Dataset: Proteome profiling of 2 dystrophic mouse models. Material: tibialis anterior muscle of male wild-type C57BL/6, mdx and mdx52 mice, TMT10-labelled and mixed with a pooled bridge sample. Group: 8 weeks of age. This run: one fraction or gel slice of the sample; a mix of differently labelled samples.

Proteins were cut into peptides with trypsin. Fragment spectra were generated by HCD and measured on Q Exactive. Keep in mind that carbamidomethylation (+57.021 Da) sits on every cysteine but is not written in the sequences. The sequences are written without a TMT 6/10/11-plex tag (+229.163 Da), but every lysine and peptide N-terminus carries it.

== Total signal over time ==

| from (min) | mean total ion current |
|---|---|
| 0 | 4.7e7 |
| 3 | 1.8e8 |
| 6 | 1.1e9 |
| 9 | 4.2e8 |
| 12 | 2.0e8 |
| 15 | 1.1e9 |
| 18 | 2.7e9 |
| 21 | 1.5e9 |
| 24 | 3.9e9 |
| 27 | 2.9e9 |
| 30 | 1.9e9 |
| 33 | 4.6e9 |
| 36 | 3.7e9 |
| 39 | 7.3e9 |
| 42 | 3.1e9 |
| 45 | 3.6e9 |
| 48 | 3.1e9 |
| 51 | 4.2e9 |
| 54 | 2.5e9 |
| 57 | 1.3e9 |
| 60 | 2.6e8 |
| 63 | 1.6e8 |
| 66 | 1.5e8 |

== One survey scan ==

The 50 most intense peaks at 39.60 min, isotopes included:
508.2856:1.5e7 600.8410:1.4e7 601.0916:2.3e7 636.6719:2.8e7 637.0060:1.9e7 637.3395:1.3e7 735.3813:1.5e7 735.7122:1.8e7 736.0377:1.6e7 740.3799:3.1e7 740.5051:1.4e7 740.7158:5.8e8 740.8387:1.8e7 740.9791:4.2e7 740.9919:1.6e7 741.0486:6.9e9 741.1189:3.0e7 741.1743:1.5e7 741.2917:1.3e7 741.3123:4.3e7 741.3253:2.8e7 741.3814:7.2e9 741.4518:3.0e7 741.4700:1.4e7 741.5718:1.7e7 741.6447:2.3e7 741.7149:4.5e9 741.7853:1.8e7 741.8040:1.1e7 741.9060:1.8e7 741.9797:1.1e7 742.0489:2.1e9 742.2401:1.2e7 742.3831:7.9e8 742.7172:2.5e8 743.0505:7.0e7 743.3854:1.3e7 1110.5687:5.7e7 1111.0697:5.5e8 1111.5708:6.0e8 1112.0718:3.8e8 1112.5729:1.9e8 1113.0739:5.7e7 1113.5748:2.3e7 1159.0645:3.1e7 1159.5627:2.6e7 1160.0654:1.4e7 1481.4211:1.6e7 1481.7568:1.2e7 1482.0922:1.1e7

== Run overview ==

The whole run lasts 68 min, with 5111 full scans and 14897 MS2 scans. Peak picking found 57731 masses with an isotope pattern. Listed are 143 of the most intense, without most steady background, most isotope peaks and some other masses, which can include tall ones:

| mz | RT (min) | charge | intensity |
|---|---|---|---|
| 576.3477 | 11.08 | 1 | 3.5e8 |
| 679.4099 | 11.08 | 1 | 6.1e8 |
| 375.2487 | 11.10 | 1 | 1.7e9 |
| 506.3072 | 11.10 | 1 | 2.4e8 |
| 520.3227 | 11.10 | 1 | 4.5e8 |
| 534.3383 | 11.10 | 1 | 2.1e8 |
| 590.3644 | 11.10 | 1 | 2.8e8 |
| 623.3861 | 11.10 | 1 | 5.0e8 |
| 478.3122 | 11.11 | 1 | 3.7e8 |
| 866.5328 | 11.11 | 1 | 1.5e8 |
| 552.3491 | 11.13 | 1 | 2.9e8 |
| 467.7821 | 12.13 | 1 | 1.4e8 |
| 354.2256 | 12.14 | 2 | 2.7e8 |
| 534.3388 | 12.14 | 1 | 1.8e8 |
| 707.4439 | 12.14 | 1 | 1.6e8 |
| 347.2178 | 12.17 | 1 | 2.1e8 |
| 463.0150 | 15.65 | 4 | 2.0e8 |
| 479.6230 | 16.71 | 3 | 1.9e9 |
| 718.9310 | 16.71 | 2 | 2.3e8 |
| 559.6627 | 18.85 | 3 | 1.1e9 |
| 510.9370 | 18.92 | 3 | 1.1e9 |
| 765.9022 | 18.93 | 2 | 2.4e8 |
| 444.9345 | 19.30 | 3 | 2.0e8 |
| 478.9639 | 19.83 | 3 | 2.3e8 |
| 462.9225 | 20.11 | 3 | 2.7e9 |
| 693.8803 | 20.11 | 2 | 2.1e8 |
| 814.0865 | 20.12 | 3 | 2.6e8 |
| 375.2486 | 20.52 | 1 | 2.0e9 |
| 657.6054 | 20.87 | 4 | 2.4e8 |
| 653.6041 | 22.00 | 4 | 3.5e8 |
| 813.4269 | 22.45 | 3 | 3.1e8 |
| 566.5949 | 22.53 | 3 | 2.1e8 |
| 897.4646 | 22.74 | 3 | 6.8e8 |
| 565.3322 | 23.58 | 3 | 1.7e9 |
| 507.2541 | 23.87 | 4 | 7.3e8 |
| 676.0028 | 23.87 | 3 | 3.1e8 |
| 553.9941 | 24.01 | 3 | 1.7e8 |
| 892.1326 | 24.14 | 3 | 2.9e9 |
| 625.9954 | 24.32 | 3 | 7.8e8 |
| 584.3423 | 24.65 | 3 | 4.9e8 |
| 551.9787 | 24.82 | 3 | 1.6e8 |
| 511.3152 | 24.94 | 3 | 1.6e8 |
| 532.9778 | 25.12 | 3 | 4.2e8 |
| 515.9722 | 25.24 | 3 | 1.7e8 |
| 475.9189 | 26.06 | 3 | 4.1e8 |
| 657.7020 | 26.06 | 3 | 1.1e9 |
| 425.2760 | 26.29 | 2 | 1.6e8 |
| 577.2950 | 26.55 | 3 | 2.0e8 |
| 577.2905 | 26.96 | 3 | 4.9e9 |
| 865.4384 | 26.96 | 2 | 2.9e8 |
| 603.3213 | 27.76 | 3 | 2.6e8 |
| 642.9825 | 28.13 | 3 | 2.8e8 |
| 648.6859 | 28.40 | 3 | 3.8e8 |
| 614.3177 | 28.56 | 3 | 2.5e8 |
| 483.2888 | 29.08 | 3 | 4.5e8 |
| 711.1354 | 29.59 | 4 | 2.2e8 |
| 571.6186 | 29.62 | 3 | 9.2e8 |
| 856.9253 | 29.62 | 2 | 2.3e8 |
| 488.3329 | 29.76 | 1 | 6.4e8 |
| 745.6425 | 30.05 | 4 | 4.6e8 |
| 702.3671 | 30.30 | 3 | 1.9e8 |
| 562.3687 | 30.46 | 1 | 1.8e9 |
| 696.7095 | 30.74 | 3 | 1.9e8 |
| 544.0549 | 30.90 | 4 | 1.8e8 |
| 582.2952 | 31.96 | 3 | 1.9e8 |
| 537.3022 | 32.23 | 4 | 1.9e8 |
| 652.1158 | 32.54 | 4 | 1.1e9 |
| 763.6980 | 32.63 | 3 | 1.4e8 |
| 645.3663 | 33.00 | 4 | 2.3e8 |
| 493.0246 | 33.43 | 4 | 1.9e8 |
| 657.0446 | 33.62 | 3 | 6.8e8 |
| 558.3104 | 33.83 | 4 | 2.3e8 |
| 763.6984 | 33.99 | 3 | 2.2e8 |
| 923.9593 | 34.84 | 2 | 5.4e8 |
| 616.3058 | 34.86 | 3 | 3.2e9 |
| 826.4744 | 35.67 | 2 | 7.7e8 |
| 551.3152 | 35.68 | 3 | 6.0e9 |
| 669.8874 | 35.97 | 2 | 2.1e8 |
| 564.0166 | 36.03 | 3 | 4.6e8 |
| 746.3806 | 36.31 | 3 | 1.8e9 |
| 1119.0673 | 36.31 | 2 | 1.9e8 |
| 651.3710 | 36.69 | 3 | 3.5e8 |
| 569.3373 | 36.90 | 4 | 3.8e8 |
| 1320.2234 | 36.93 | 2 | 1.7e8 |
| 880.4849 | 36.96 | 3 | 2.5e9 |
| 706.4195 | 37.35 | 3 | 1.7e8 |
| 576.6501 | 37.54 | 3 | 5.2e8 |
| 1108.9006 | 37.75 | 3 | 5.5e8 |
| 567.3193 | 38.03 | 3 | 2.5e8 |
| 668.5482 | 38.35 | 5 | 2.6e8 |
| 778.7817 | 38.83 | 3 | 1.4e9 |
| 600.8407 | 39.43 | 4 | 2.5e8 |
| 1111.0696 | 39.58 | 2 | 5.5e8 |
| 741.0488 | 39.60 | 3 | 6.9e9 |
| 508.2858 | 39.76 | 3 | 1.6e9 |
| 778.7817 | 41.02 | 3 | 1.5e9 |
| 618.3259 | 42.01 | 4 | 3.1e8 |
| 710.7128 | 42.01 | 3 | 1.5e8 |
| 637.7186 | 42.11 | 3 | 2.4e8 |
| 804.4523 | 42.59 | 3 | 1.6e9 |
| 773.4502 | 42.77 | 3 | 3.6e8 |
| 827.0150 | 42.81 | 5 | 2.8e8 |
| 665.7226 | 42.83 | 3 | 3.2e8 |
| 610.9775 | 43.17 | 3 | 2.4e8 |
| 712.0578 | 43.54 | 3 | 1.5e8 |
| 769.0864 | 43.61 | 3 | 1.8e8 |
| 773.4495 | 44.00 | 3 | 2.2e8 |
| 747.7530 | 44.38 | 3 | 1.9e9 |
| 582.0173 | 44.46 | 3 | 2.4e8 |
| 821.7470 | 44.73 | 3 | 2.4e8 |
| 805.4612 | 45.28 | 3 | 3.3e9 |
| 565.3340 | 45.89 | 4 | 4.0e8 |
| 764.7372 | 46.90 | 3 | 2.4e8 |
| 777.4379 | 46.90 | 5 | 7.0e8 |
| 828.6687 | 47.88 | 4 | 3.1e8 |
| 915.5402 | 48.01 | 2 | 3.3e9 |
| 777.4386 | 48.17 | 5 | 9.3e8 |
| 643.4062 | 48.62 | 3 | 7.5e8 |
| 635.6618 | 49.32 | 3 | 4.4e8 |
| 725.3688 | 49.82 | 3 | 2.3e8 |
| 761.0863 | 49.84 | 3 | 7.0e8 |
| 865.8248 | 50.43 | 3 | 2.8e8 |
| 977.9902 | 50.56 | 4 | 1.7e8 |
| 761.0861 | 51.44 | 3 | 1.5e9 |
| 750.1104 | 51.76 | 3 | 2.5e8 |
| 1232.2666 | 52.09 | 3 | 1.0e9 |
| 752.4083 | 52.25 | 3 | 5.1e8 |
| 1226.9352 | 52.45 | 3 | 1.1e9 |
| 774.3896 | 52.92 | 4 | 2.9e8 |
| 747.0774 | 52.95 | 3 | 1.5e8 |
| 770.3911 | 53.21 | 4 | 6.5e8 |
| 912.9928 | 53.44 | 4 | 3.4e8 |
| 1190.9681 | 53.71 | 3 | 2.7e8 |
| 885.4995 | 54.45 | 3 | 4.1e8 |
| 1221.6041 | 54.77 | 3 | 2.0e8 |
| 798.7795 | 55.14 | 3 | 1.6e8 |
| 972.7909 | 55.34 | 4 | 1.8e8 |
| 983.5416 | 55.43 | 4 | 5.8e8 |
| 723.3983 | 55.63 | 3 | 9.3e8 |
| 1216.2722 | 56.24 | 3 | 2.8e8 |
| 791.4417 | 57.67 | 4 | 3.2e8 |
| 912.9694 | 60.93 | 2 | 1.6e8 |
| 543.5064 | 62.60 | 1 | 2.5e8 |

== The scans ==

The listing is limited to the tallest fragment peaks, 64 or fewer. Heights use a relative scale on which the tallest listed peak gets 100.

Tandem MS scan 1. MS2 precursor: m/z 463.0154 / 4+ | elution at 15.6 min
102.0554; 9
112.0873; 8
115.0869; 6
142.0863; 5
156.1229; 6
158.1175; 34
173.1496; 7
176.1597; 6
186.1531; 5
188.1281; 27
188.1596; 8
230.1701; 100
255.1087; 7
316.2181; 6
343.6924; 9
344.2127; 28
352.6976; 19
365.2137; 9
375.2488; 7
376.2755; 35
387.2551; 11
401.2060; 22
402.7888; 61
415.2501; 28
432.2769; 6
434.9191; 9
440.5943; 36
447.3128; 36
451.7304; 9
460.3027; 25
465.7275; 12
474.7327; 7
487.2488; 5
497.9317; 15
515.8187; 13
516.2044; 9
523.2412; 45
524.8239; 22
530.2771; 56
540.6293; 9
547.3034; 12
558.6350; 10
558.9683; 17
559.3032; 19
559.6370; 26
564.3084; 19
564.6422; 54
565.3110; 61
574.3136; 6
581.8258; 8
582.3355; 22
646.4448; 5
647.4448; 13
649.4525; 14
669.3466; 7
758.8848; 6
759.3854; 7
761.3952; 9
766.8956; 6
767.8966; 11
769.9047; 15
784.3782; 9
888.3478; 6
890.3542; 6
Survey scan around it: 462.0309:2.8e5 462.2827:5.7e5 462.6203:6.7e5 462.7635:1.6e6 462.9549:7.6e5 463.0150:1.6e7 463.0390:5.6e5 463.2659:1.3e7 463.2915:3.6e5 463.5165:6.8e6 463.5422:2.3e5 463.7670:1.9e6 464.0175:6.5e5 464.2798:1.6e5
Fragment assignments:
y1 +K 376.2755
y2 +A 447.3128
y3++ +K 402.7888
y4++ +D 460.3027
y5++ +E 524.8239
y6++ +D 582.3355
y7+++ +R 440.5943
b1 +N 344.2127
b2 +A 415.2501
b3 +D 530.2771
b4++ +R 343.6924
b5++ +D 401.2060
b6++ +E 465.7275
b7++ +D 523.2412
y5-H2O++ 515.8187
b4-NH3 669.3466
b5-NH3 784.3782
a1 316.2181
a2 387.2551
internal-DRDE 516.2044
immonium E 102.0554
immonium R-NH3 112.0873
intact tag 230.1701
Top candidate: NADRDEDKAK
Assignment confidence: near certain, 99%
Protein: Phosphorylase b kinase regulatory subunit alpha, skeletal muscle isoform (Phka1, P18826) (or a close relative)

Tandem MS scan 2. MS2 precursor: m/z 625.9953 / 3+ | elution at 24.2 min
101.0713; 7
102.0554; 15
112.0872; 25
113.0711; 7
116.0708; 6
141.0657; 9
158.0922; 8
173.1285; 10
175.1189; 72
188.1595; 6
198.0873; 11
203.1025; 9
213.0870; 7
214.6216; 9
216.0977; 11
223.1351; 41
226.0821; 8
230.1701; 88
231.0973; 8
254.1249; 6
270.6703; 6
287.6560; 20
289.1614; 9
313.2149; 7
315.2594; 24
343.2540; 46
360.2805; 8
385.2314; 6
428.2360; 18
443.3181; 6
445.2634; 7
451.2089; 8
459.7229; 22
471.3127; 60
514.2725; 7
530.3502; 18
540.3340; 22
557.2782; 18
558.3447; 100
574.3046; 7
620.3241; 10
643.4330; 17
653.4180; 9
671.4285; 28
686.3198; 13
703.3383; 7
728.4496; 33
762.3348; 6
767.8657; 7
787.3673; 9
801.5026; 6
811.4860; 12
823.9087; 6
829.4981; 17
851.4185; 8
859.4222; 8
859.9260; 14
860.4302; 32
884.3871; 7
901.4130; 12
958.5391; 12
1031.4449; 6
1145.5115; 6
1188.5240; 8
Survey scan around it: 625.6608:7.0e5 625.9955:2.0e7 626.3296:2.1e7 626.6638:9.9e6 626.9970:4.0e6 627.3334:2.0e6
Fragment assignments:
y1 +R 175.1189
y3 +NR 445.2634
y3++ 223.1351
y4 +E 574.3046
y4++ 287.6560
y7++ +NTE 459.7229
b1 +L 343.2540
b2 +Q 471.3127
b3 +S 558.3447
b4 +I 671.4285
b5 +G 728.4496
b6 +T 829.4981
b7 +E 958.5391
y1-NH3 158.0922
y3-NH3 428.2360
y3-NH3++ 214.6216
y4-NH3 557.2782
y5-NH3 686.3198
y6-NH3 787.3673
y7-NH3 901.4130
y7-NH3++ 451.2089
y10-NH3 1188.5240
b3-H2O 540.3340
b4-H2O 653.4180
b6-H2O 811.4860
a1 315.2594
a2 443.3181
a3 530.3502
a4 643.4330
a6 801.5026
prec-NH3+++ 620.3241
internal-QS-H2O 198.0873
internal-TE-CO 203.1025
internal-TE-H2O 213.0870
internal-QS 216.0977
internal-TE 231.0973
immonium Q 101.0713
immonium E 102.0554
immonium R-NH3 112.0872
intact tag 230.1701
Top candidate: LQSIGTENTEENRR
Assignment confidence: near certain, 99%
Protein: Fructose-bisphosphate aldolase A (Aldoa, P05064)

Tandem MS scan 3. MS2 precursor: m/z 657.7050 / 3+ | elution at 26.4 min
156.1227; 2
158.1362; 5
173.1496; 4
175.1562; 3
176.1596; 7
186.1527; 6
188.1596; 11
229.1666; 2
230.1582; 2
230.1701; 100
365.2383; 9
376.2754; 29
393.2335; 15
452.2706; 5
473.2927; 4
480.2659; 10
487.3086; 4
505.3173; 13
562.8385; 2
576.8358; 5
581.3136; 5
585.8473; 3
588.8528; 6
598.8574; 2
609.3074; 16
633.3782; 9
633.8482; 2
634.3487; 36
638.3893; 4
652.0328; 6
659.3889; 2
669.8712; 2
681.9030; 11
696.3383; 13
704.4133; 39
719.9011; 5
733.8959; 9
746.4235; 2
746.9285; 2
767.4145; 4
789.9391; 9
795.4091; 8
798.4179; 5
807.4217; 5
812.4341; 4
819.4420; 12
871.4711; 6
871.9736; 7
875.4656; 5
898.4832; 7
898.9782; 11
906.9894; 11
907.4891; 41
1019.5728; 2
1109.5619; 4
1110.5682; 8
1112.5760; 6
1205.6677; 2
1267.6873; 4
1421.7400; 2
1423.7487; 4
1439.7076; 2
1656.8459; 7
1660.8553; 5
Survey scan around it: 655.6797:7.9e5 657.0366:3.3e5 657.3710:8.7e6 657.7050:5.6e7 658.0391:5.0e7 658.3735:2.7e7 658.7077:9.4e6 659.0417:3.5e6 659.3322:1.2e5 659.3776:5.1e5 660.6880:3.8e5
Fragment assignments:
y1 +K 376.2754
y2 +E 505.3173
y3 +Q 633.3782
y4 +A 704.4133
y5 +D 819.4420
y6++ +K 588.8528
y7++ +V 638.3893
y8++ +S 681.9030
y9++ +E 746.4235
y10++ +S 789.9391
b1 +Y 393.2335
b2 +S 480.2659
b3 +E 609.3074
b4 +S 696.3383
b5 +V 795.4091
b6++ +K 576.8358
b7 +D 1267.6873
b7++ 634.3487
b8++ +A 669.8712
b9++ +Q 733.8959
b10++ +E 798.4179
y2-H2O 487.3086
a1 365.2383
a2 452.2706
a3 581.3136
a5 767.4145
prec-NH3+++ 652.0328
internal-KD 473.2927
internal-SVKD 659.3889
intact tag 230.1701
y9++ 13C 746.9285
Top candidate: YSESVKDAQEK
Assignment confidence: near certain, 99%
Protein: Tropomyosin beta chain (Tpm2, P58774)

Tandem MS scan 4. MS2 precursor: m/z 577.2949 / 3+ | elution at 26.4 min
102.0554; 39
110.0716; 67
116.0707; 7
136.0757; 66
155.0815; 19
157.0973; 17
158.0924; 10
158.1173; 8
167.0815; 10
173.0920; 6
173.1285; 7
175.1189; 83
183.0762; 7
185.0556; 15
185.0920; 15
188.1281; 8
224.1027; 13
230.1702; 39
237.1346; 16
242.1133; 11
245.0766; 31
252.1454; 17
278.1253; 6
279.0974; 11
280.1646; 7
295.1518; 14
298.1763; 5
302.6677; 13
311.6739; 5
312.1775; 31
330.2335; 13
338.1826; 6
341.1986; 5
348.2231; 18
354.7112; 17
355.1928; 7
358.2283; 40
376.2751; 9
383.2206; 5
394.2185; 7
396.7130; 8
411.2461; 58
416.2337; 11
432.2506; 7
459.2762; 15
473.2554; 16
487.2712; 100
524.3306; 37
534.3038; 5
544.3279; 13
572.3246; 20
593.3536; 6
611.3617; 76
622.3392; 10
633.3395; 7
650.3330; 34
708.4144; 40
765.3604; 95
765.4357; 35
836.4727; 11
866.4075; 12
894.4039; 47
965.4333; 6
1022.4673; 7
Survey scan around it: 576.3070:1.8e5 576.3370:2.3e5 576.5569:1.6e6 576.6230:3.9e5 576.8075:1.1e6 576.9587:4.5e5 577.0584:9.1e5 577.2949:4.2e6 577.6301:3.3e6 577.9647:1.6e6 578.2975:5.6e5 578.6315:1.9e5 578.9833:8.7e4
Fragment assignments:
y1 +R 175.1189
y2 +H 312.1775
y3 +V 411.2461
y4 +I 524.3306
y5 +S 611.3617
y6 +P 708.4144
y6++ 354.7112
y7 +G 765.4357
y7++ 383.2206
y8 +A 836.4727
b1 +Q 358.2283
b2 +E 487.2712
b3 +Y 650.3330
b4 +D 765.3604
b5 +E 894.4039
b6 +A 965.4333
b7 +G 1022.4673
y1-NH3 158.0924
y2-NH3 295.1518
y3-NH3 394.2185
y5-H2O 593.3536
a1 330.2335
a2 459.2762
a3 622.3392
a5 866.4075
internal-GP 155.0815
internal-PS-CO 157.0973
internal-PS-H2O 167.0815
internal-PS 185.0920
internal-GPS-H2O 224.1027
internal-VH 237.1346
internal-GPS 242.1133
internal-DE 245.0766
internal-YD 279.0974
internal-PSI-H2O 280.1646
internal-PSI 298.1763
internal-PSIVH 534.3038
immonium E 102.0554
immonium H 110.0716
immonium Y 136.0757
intact tag 230.1702
Top candidate: QEYDEAGPSIVHR
Assignment confidence: near certain, 99%
Protein: Actin, alpha skeletal muscle (Acta1, P68134) (or a close relative)

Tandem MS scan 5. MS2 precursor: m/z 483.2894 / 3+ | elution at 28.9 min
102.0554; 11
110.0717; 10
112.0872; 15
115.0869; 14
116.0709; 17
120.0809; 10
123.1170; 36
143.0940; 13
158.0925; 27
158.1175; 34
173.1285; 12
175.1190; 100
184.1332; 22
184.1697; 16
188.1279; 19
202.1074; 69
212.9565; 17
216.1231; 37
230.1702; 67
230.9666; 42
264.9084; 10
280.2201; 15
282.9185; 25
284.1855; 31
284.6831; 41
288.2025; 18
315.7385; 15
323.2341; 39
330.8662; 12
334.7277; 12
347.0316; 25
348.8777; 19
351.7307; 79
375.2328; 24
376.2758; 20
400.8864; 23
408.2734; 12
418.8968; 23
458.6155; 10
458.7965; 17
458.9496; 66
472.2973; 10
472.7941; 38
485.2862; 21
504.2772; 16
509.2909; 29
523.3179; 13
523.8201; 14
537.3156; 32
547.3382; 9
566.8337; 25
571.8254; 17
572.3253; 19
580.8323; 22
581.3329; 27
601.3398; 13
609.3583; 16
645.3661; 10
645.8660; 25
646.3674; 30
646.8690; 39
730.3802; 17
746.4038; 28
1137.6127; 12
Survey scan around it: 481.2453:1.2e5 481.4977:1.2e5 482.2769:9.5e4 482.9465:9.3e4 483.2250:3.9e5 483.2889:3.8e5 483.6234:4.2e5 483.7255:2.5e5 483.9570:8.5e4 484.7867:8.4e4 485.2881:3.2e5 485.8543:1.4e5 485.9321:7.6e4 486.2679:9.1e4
Fragment assignments:
y1 +R 175.1190
y2 +I 288.2025
y3 +S 375.2328
y4 +E 504.2772
y6 +LE 746.4038
b2++ +KD 351.7307
b3++ +L 408.2734
b4++ +E 472.7941
b5++ +E 537.3156
b6++ +S 580.8323
y1-NH3 158.0925
b6-H2O++ 571.8254
immonium E 102.0554
immonium R-NH3 112.0872
intact tag 230.1702
b6-H2O++ 13C 572.3253
b6++ 13C 581.3329
Top candidate: KDLEESIR
Assignment confidence: near certain, 99%
Protein: Nebulin (Neb, A0A571BF58)

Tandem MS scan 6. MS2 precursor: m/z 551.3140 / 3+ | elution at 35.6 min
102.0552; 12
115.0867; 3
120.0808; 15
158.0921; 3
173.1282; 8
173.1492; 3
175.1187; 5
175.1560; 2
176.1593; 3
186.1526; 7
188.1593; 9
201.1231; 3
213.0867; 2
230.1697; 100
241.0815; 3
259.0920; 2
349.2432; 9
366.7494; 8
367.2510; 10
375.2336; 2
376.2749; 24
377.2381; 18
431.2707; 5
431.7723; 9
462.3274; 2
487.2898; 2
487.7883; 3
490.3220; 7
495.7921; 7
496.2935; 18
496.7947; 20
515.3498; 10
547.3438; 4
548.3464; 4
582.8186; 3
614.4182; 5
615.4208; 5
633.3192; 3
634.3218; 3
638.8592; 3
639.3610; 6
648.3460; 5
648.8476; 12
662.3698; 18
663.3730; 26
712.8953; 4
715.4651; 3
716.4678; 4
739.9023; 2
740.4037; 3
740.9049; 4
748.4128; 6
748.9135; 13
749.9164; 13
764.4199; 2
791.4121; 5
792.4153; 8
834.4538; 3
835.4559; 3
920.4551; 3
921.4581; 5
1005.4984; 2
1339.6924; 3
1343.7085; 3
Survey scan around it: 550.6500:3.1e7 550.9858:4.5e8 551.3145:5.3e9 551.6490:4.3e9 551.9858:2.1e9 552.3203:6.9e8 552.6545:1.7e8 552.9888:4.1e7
Fragment assignments:
y1 +K 376.2749
y4++ +TVR 366.7494
y5++ +E 431.2707
y6++ +E 495.7921
b1 +F 377.2381
b2 +L 490.3220
b3 +G 547.3438
b4 +D 662.3698
b5 +E 791.4121
b6 +E 920.4551
y2-NH3 515.3498
y3-NH3 614.4182
y4-NH3 715.4651
a1 349.2432
a2 462.3274
immonium E 102.0552
immonium F 120.0808
intact tag 230.1697
Top candidate: FLGDEETVRK
Assignment confidence: very likely, 90%
Protein: Phosphoglycerate mutase 2 (Pgam2, O70250) (or a close relative)

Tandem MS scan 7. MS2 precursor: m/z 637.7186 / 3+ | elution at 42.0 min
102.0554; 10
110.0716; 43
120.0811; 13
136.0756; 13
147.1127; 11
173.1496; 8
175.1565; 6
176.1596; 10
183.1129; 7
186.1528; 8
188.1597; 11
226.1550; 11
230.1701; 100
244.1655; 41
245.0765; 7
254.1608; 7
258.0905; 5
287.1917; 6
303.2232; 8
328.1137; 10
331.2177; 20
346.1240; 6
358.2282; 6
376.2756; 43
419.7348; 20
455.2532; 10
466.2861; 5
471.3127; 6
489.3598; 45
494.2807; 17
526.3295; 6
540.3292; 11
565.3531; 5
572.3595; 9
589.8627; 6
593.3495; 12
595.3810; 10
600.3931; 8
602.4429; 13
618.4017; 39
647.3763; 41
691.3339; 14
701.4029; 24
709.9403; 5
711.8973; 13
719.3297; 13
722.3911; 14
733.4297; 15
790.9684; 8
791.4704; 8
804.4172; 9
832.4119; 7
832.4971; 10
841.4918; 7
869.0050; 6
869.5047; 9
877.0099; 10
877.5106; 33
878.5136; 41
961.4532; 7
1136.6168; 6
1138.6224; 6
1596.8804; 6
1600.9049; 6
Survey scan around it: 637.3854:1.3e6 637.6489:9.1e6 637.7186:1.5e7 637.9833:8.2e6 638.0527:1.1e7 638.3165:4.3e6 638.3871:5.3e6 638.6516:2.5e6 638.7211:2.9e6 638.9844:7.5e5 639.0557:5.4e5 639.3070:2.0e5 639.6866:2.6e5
Fragment assignments:
y1 +K 376.2756
y2 +L 489.3598
y3 +E 618.4017
y4 +D 733.4297
y5 +V 832.4971
y6++ +K 595.3810
y9++ +YVE 790.9684
b1 +T 331.2177
b2 +Y 494.2807
b3 +V 593.3495
b4 +E 722.3911
b5++ +K 540.3292
b6++ +V 589.8627
b7++ +D 647.3763
b8++ +E 711.8973
y3-H2O 600.3931
a1 303.2232
a2 466.2861
a3 565.3531
internal-KVD 572.3595
internal-EKVD 701.4029
immonium E 102.0554
immonium Y 136.0756
intact tag 230.1701
y9++ 13C 791.4704
Top candidate: TYVEKVDELK
Assignment confidence: near certain, 99%
Protein: Acyl-CoA-binding protein (Dbi, P31786)

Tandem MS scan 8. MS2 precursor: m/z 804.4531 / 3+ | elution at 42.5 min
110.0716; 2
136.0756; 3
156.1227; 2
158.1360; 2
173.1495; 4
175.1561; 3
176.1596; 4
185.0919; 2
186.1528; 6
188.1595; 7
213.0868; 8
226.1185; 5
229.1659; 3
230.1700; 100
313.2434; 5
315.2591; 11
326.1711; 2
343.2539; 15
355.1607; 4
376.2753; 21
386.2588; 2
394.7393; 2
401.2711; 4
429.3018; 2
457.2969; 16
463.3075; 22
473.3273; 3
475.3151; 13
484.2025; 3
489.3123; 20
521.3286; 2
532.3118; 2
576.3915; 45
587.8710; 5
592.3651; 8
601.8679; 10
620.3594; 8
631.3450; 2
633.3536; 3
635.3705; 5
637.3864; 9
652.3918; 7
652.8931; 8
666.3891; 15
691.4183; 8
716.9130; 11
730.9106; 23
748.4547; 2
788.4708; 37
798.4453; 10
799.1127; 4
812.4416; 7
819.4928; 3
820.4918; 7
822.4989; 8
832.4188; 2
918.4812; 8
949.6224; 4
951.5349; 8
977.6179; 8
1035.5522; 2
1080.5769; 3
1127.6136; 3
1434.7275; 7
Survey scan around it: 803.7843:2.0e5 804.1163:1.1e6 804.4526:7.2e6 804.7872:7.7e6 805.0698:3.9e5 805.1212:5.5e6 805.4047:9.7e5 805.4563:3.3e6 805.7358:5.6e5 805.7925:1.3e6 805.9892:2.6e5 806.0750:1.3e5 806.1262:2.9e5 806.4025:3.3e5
Fragment assignments:
y1 +K 376.2753
y2 +S 463.3075
y3 +L 576.3915
y4 +D 691.4183
y5 +P 788.4708
y5++ 394.7393
y6 +Y 951.5349
y7 +E 1080.5769
y10 +PQE 1434.7275
b1 +L 343.2539
b2 +N 457.2969
b3 +Y 620.3594
b4 +K 977.6179
b4++ 489.3123
b6++ +PQ 601.8679
b7++ +E 666.3891
b8++ +E 730.9106
b9++ +Y 812.4416
b11++ +PD 918.4812
a1 315.2591
a2 429.3018
a3 592.3651
a4 949.6224
prec-H2O+++ 798.4453
internal-PD-CO 185.0919
internal-PD 213.0868
internal-PQ 226.1185
internal-PDL 326.1711
internal-PQE 355.1607
internal-PQEE 484.2025
internal-YK 521.3286
internal-NYK 635.3705
immonium Y 136.0756
intact tag 230.1700
Top candidate: LNYKPQEEYPDLSK
Assignment confidence: near certain, 99%
Protein: Creatine kinase M-type (Ckm, P07310)

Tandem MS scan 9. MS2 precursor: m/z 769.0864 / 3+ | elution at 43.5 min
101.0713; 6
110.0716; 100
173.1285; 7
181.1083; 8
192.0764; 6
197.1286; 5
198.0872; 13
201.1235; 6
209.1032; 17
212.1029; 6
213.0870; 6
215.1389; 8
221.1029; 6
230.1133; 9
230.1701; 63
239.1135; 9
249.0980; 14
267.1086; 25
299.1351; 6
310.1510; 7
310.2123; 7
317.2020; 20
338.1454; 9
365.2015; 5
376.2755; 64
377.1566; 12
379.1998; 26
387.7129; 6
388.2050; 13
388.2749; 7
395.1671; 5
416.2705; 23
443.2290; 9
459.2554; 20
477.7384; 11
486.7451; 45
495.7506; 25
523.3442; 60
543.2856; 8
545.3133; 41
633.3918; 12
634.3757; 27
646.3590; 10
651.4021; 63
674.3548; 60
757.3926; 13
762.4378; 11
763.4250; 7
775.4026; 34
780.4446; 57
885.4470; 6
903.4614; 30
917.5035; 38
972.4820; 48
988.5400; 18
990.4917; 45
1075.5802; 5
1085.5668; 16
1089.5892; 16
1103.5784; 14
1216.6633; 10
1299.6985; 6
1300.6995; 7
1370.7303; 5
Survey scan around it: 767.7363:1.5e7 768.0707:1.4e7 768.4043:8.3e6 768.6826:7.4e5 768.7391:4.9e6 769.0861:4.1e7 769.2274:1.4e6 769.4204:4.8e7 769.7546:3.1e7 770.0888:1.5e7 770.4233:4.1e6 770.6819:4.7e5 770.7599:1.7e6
Fragment assignments:
y1 +K 376.2755
y2 +F 523.3442
y3 +Q 651.4021
y4 +E 780.4446
y5 +H 917.5035
y5++ 459.2554
y6 +A 988.5400
y7 +T 1089.5892
b1 +S 317.2020
b2 +V 416.2705
b3 +E 545.3133
b4 +E 674.3548
b5 +T 775.4026
b6 +Q 903.4614
b7 +S 990.4917
b8 +L 1103.5784
b9 +L 1216.6633
y3-H2O 633.3918
y3-NH3 634.3757
y4-H2O 762.4378
b5-H2O 757.3926
b6-H2O 885.4470
b7-H2O 972.4820
b8-H2O 1085.5668
b10-H2O 1299.6985
b11-H2O 1370.7303
a2 388.2749
a4 646.3590
a8 1075.5802
internal-SL-CO 173.1285
internal-AH-CO 181.1083
internal-LT-H2O 197.1286
internal-SL 201.1235
internal-AH 209.1032
internal-TQ-H2O 212.1029
internal-LT 215.1389
internal-TQ 230.1133
internal-HE-CO 239.1135
internal-HE-H2O 249.0980
internal-HE 267.1086
internal-TAH 310.1510
internal-AHE 338.1454
internal-HEQ-H2O 377.1566
internal-HEQ 395.1671
immonium Q 101.0713
immonium H 110.0716
intact tag 230.1701
b10-H2O 13C 1300.6995
Top candidate: SVEETQSLLTAHEQFK
Assignment confidence: near certain, 99%
Protein: Alpha-actinin-3 (Actn3, O88990)

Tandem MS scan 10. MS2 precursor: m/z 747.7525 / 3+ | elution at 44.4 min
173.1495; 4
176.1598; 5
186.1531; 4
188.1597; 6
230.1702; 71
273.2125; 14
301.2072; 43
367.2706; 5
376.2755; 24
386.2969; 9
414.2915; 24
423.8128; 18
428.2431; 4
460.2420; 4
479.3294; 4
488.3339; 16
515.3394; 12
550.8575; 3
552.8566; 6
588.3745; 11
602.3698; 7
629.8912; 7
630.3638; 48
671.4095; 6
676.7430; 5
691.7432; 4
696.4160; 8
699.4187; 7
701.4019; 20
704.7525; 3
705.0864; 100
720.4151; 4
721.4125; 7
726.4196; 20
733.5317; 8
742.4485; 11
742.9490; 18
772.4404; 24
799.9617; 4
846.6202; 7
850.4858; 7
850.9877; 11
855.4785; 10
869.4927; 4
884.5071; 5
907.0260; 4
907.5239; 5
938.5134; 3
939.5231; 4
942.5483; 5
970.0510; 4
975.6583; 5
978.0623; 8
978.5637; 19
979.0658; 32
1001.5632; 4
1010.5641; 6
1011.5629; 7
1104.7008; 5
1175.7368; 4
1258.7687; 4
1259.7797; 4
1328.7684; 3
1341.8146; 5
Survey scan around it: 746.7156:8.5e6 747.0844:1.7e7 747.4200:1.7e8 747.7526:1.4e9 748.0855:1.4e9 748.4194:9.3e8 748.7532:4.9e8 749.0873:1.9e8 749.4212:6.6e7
Fragment assignments:
y1 +K 376.2755
y2 +K 733.5317
y2++ 367.2706
y3 +L 846.6202
y3++ 423.8128
y4 +E 975.6583
y4++ 488.3339
y5 +E 1104.7008
y5++ 552.8566
y6 +A 1175.7368
y6++ 588.3745
b1 +A 301.2072
b2 +I 414.2915
b3 +T 515.3394
b4 +D 630.3638
b5 +A 701.4019
b6 +A 772.4404
y4-H2O++ 479.3294
b7-CH4SO 855.4785
a1 273.2125
a2 386.2969
a4 602.3698
prec-CH4SO+++ 726.4196
intact tag 230.1702
Top candidate: AITDAAM[Oxidation]M[Oxidation]AEELKK
Assignment confidence: near certain, 99%
Protein: Myosin-4 (Myh4, Q5SX39) (or a close relative)

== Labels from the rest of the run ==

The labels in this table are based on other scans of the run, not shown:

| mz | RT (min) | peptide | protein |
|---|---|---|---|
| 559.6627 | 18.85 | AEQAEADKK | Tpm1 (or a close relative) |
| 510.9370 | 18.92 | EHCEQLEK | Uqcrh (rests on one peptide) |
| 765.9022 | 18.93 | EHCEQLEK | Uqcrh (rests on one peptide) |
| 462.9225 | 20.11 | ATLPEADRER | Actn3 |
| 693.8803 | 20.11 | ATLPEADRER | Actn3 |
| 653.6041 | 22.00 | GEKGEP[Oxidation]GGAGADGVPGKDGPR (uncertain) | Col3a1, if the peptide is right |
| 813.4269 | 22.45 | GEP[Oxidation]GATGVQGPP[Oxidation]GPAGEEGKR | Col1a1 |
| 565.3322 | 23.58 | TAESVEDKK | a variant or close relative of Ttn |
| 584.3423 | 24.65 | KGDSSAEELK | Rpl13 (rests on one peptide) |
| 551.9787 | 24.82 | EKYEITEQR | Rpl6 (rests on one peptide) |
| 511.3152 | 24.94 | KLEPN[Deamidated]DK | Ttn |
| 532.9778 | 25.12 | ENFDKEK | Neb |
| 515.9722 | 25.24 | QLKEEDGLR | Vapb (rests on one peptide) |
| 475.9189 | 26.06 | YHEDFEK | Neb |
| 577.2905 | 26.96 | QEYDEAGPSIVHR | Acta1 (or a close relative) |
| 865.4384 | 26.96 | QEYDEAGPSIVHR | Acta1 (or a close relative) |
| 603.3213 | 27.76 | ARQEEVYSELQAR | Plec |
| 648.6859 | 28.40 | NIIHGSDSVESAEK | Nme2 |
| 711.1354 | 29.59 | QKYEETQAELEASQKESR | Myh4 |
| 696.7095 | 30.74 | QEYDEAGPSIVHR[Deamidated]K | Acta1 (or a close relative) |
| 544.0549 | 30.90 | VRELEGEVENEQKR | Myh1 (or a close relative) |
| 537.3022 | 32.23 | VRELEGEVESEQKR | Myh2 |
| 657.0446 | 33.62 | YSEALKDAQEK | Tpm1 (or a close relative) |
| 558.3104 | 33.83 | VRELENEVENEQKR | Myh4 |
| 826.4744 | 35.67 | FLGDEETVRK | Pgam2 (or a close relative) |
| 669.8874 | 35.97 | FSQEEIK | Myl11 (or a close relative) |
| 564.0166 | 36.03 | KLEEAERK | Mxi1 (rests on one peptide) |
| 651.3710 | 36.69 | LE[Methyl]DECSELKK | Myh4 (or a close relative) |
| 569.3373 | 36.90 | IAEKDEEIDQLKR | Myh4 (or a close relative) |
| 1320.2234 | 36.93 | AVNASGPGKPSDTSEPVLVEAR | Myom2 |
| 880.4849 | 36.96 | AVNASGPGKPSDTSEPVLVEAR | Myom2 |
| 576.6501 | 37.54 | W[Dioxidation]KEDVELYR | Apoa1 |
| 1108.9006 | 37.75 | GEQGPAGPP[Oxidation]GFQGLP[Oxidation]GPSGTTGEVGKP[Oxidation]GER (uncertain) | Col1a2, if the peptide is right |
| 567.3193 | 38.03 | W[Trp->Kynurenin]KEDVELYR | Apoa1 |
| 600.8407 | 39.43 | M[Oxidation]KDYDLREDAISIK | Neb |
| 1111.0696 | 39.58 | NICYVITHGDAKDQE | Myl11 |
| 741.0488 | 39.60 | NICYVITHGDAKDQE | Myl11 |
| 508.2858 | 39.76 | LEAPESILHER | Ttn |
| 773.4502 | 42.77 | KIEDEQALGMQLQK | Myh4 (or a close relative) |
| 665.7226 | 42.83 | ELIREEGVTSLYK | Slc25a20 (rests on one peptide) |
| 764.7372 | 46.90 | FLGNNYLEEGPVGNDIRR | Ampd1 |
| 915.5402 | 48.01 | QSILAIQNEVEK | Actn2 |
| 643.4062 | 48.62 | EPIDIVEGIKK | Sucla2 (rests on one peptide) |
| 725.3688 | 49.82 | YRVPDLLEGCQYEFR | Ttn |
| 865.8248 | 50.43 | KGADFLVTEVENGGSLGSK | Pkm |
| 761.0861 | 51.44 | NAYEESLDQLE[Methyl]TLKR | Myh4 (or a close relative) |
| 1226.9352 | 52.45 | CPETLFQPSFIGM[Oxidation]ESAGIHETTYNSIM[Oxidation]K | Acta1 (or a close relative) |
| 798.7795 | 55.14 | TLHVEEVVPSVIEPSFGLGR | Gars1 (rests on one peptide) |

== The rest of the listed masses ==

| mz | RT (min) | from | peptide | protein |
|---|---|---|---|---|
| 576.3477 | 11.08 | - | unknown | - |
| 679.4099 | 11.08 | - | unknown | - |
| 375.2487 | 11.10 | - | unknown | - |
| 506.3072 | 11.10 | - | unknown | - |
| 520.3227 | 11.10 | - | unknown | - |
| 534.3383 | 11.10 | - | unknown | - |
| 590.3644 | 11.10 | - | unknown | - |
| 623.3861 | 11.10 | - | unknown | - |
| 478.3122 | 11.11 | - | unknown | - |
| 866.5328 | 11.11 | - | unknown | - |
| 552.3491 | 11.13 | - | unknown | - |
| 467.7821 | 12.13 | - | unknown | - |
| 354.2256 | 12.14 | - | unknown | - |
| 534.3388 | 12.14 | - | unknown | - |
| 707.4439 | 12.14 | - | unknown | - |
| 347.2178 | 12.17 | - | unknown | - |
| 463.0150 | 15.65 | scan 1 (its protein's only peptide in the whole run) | NADRDEDKAK | Phka1 (or a close relative) (rests on one peptide) |
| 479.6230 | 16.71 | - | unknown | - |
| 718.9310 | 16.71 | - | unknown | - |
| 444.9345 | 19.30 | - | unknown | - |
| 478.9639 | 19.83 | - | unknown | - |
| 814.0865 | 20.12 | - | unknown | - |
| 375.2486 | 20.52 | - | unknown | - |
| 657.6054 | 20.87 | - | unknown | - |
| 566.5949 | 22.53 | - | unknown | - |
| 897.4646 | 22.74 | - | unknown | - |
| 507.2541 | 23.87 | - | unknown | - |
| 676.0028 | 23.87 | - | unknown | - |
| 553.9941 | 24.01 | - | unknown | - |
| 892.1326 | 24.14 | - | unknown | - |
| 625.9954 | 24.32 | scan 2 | LQSIGTENTEENRR | Aldoa |
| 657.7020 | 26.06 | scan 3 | YSESVKDAQEK | Tpm2 |
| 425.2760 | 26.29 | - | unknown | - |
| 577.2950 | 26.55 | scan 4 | QEYDEAGPSIVHR | Acta1 (or a close relative) |
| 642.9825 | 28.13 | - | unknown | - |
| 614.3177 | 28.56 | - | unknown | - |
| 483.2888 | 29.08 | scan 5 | KDLEESIR | Neb |
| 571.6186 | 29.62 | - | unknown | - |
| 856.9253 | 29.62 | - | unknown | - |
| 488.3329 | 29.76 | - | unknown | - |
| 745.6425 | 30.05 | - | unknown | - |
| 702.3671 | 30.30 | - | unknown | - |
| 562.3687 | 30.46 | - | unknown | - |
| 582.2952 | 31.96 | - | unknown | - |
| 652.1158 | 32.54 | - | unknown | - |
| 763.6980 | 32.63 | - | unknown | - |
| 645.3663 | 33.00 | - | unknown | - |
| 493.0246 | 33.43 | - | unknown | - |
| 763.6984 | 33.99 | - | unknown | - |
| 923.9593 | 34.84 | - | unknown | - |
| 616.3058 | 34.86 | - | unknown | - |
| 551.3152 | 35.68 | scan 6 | FLGDEETVRK | Pgam2 (or a close relative) |
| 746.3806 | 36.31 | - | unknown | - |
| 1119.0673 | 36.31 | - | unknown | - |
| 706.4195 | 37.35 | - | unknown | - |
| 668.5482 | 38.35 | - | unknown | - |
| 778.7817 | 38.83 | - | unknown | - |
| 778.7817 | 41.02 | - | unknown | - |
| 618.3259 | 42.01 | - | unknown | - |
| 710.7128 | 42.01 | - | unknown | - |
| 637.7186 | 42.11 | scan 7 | TYVEKVDELK | Dbi |
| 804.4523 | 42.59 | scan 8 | LNYKPQEEYPDLSK | Ckm |
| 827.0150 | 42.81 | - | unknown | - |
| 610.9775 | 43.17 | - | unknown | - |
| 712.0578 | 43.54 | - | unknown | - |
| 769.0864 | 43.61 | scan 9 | SVEETQSLLTAHEQFK | Actn3 |
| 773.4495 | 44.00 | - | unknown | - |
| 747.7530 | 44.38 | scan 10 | AITDAAM[Oxidation]M[Oxidation]AEELKK | Myh4 (or a close relative) |
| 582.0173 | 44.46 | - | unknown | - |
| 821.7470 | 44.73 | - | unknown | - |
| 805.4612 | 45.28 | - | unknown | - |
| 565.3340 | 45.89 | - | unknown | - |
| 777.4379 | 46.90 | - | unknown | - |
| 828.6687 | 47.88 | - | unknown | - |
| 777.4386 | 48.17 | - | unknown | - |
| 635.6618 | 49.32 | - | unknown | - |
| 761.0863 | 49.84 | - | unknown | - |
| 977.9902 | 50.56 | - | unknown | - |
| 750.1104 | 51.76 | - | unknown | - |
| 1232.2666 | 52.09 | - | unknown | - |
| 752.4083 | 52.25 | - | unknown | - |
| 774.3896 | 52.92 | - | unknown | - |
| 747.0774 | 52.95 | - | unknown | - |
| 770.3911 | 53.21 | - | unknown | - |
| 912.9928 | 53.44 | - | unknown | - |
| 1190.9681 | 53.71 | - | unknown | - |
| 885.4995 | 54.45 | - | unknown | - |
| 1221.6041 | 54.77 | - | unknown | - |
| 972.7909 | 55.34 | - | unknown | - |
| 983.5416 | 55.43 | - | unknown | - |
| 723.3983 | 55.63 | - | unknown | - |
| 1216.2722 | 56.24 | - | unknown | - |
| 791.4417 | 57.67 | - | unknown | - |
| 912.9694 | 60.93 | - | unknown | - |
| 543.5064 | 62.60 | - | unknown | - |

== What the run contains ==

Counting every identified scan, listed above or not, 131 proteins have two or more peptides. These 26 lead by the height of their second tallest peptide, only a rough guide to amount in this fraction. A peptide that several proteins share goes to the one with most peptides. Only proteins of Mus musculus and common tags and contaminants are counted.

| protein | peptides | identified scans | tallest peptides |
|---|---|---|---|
| Titin (Ttn, A2ASS6) | 119 | 163 | 1.7e9 1.6e9 2.3e8 |
| Myosin-4 (Myh4, Q5SX39) | 106 | 174 | 1.9e9 1.5e9 3.8e8 |
| Actin, alpha skeletal muscle (Acta1, P68134) (or a close relative) | 17 | 90 | 4.9e9 1.1e9 1.9e8 |
| Tropomyosin alpha-1 chain (Tpm1, P58771) | 31 | 53 | 1.1e9 6.8e8 7.2e7 |
| Nebulin (Neb, A0A571BF58) | 30 | 38 | 4.5e8 4.2e8 4.1e8 |
| Myosin regulatory light chain 11 (Myl11, P97457) | 14 | 35 | 6.9e9 2.1e8 9.7e7 |
| Myosin-2 (Myh2, G3UW82) | 5 | 11 | 2.1e9 1.9e8 2.6e7 |
| Alpha-actinin-3 (Actn3, O88990) | 21 | 36 | 2.7e9 1.8e8 2.9e7 |
| Myosin-1 (Myh1, Q5SX40) | 30 | 46 | 1.8e8 1.4e8 4.3e7 |
| Creatine kinase M-type (Ckm, P07310) | 12 | 19 | 1.6e9 1.3e8 1.0e8 |
| Leucine-rich PPR motif-containing protein, mitochondrial (Lrpprc, Q6PB66) | 4 | 6 | 1.0e8 8.5e7 2.3e6 |
| Tropomyosin beta chain (Tpm2, P58774) | 19 | 26 | 1.1e9 6.7e7 6.4e7 |
| Alpha-actinin-2 (Actn2, Q9JI91) | 13 | 21 | 3.3e9 6.0e7 1.8e7 |
| Sarcoplasmic/endoplasmic reticulum calcium ATPase 1 (Atp2a1, Q8R429) | 16 | 19 | 7.8e7 5.7e7 3.7e7 |
| Troponin T, fast skeletal muscle (Tnnt3, Q9QZ47) | 7 | 9 | 8.5e7 4.5e7 1.2e7 |
| Myosin light chain 1/3, skeletal muscle isoform (Myl1, P05977) | 14 | 18 | 4.4e7 3.9e7 1.2e7 |
| Nucleoside diphosphate kinase B (Nme2, Q01768) | 4 | 5 | 3.8e8 3.8e7 4.4e6 |
| Fructose-bisphosphate aldolase A (Aldoa, P05064) | 14 | 18 | 7.8e8 2.9e7 2.5e7 |
| Calsequestrin-1 (Casq1, O09165) | 6 | 6 | 3.0e7 2.7e7 4.4e6 |
| Phosphoglycerate mutase 2 (Pgam2, O70250) | 3 | 25 | 6.0e9 2.4e7 1.1e7 |
| Albumin (Alb, P07724) | 14 | 14 | 4.5e7 2.2e7 8.7e6 |
| Myomesin 2 (Myom2, Q14BI5) | 11 | 13 | 1.7e8 2.2e7 1.6e7 |
| Pyruvate kinase PKM (Pkm, P52480) | 6 | 6 | 2.8e8 2.1e7 7.3e6 |
| Spectrin beta chain, erythrocytic (Sptb, P15508) | 3 | 6 | 4.6e7 2.0e7 7.2e6 |
| Cardiomyopathy-associated protein 5 (Cmya5, Q70KF4) | 5 | 7 | 7.4e7 1.9e7 1.4e7 |
| Calumenin (Calu, O35887) | 2 | 5 | 2.5e7 1.9e7 |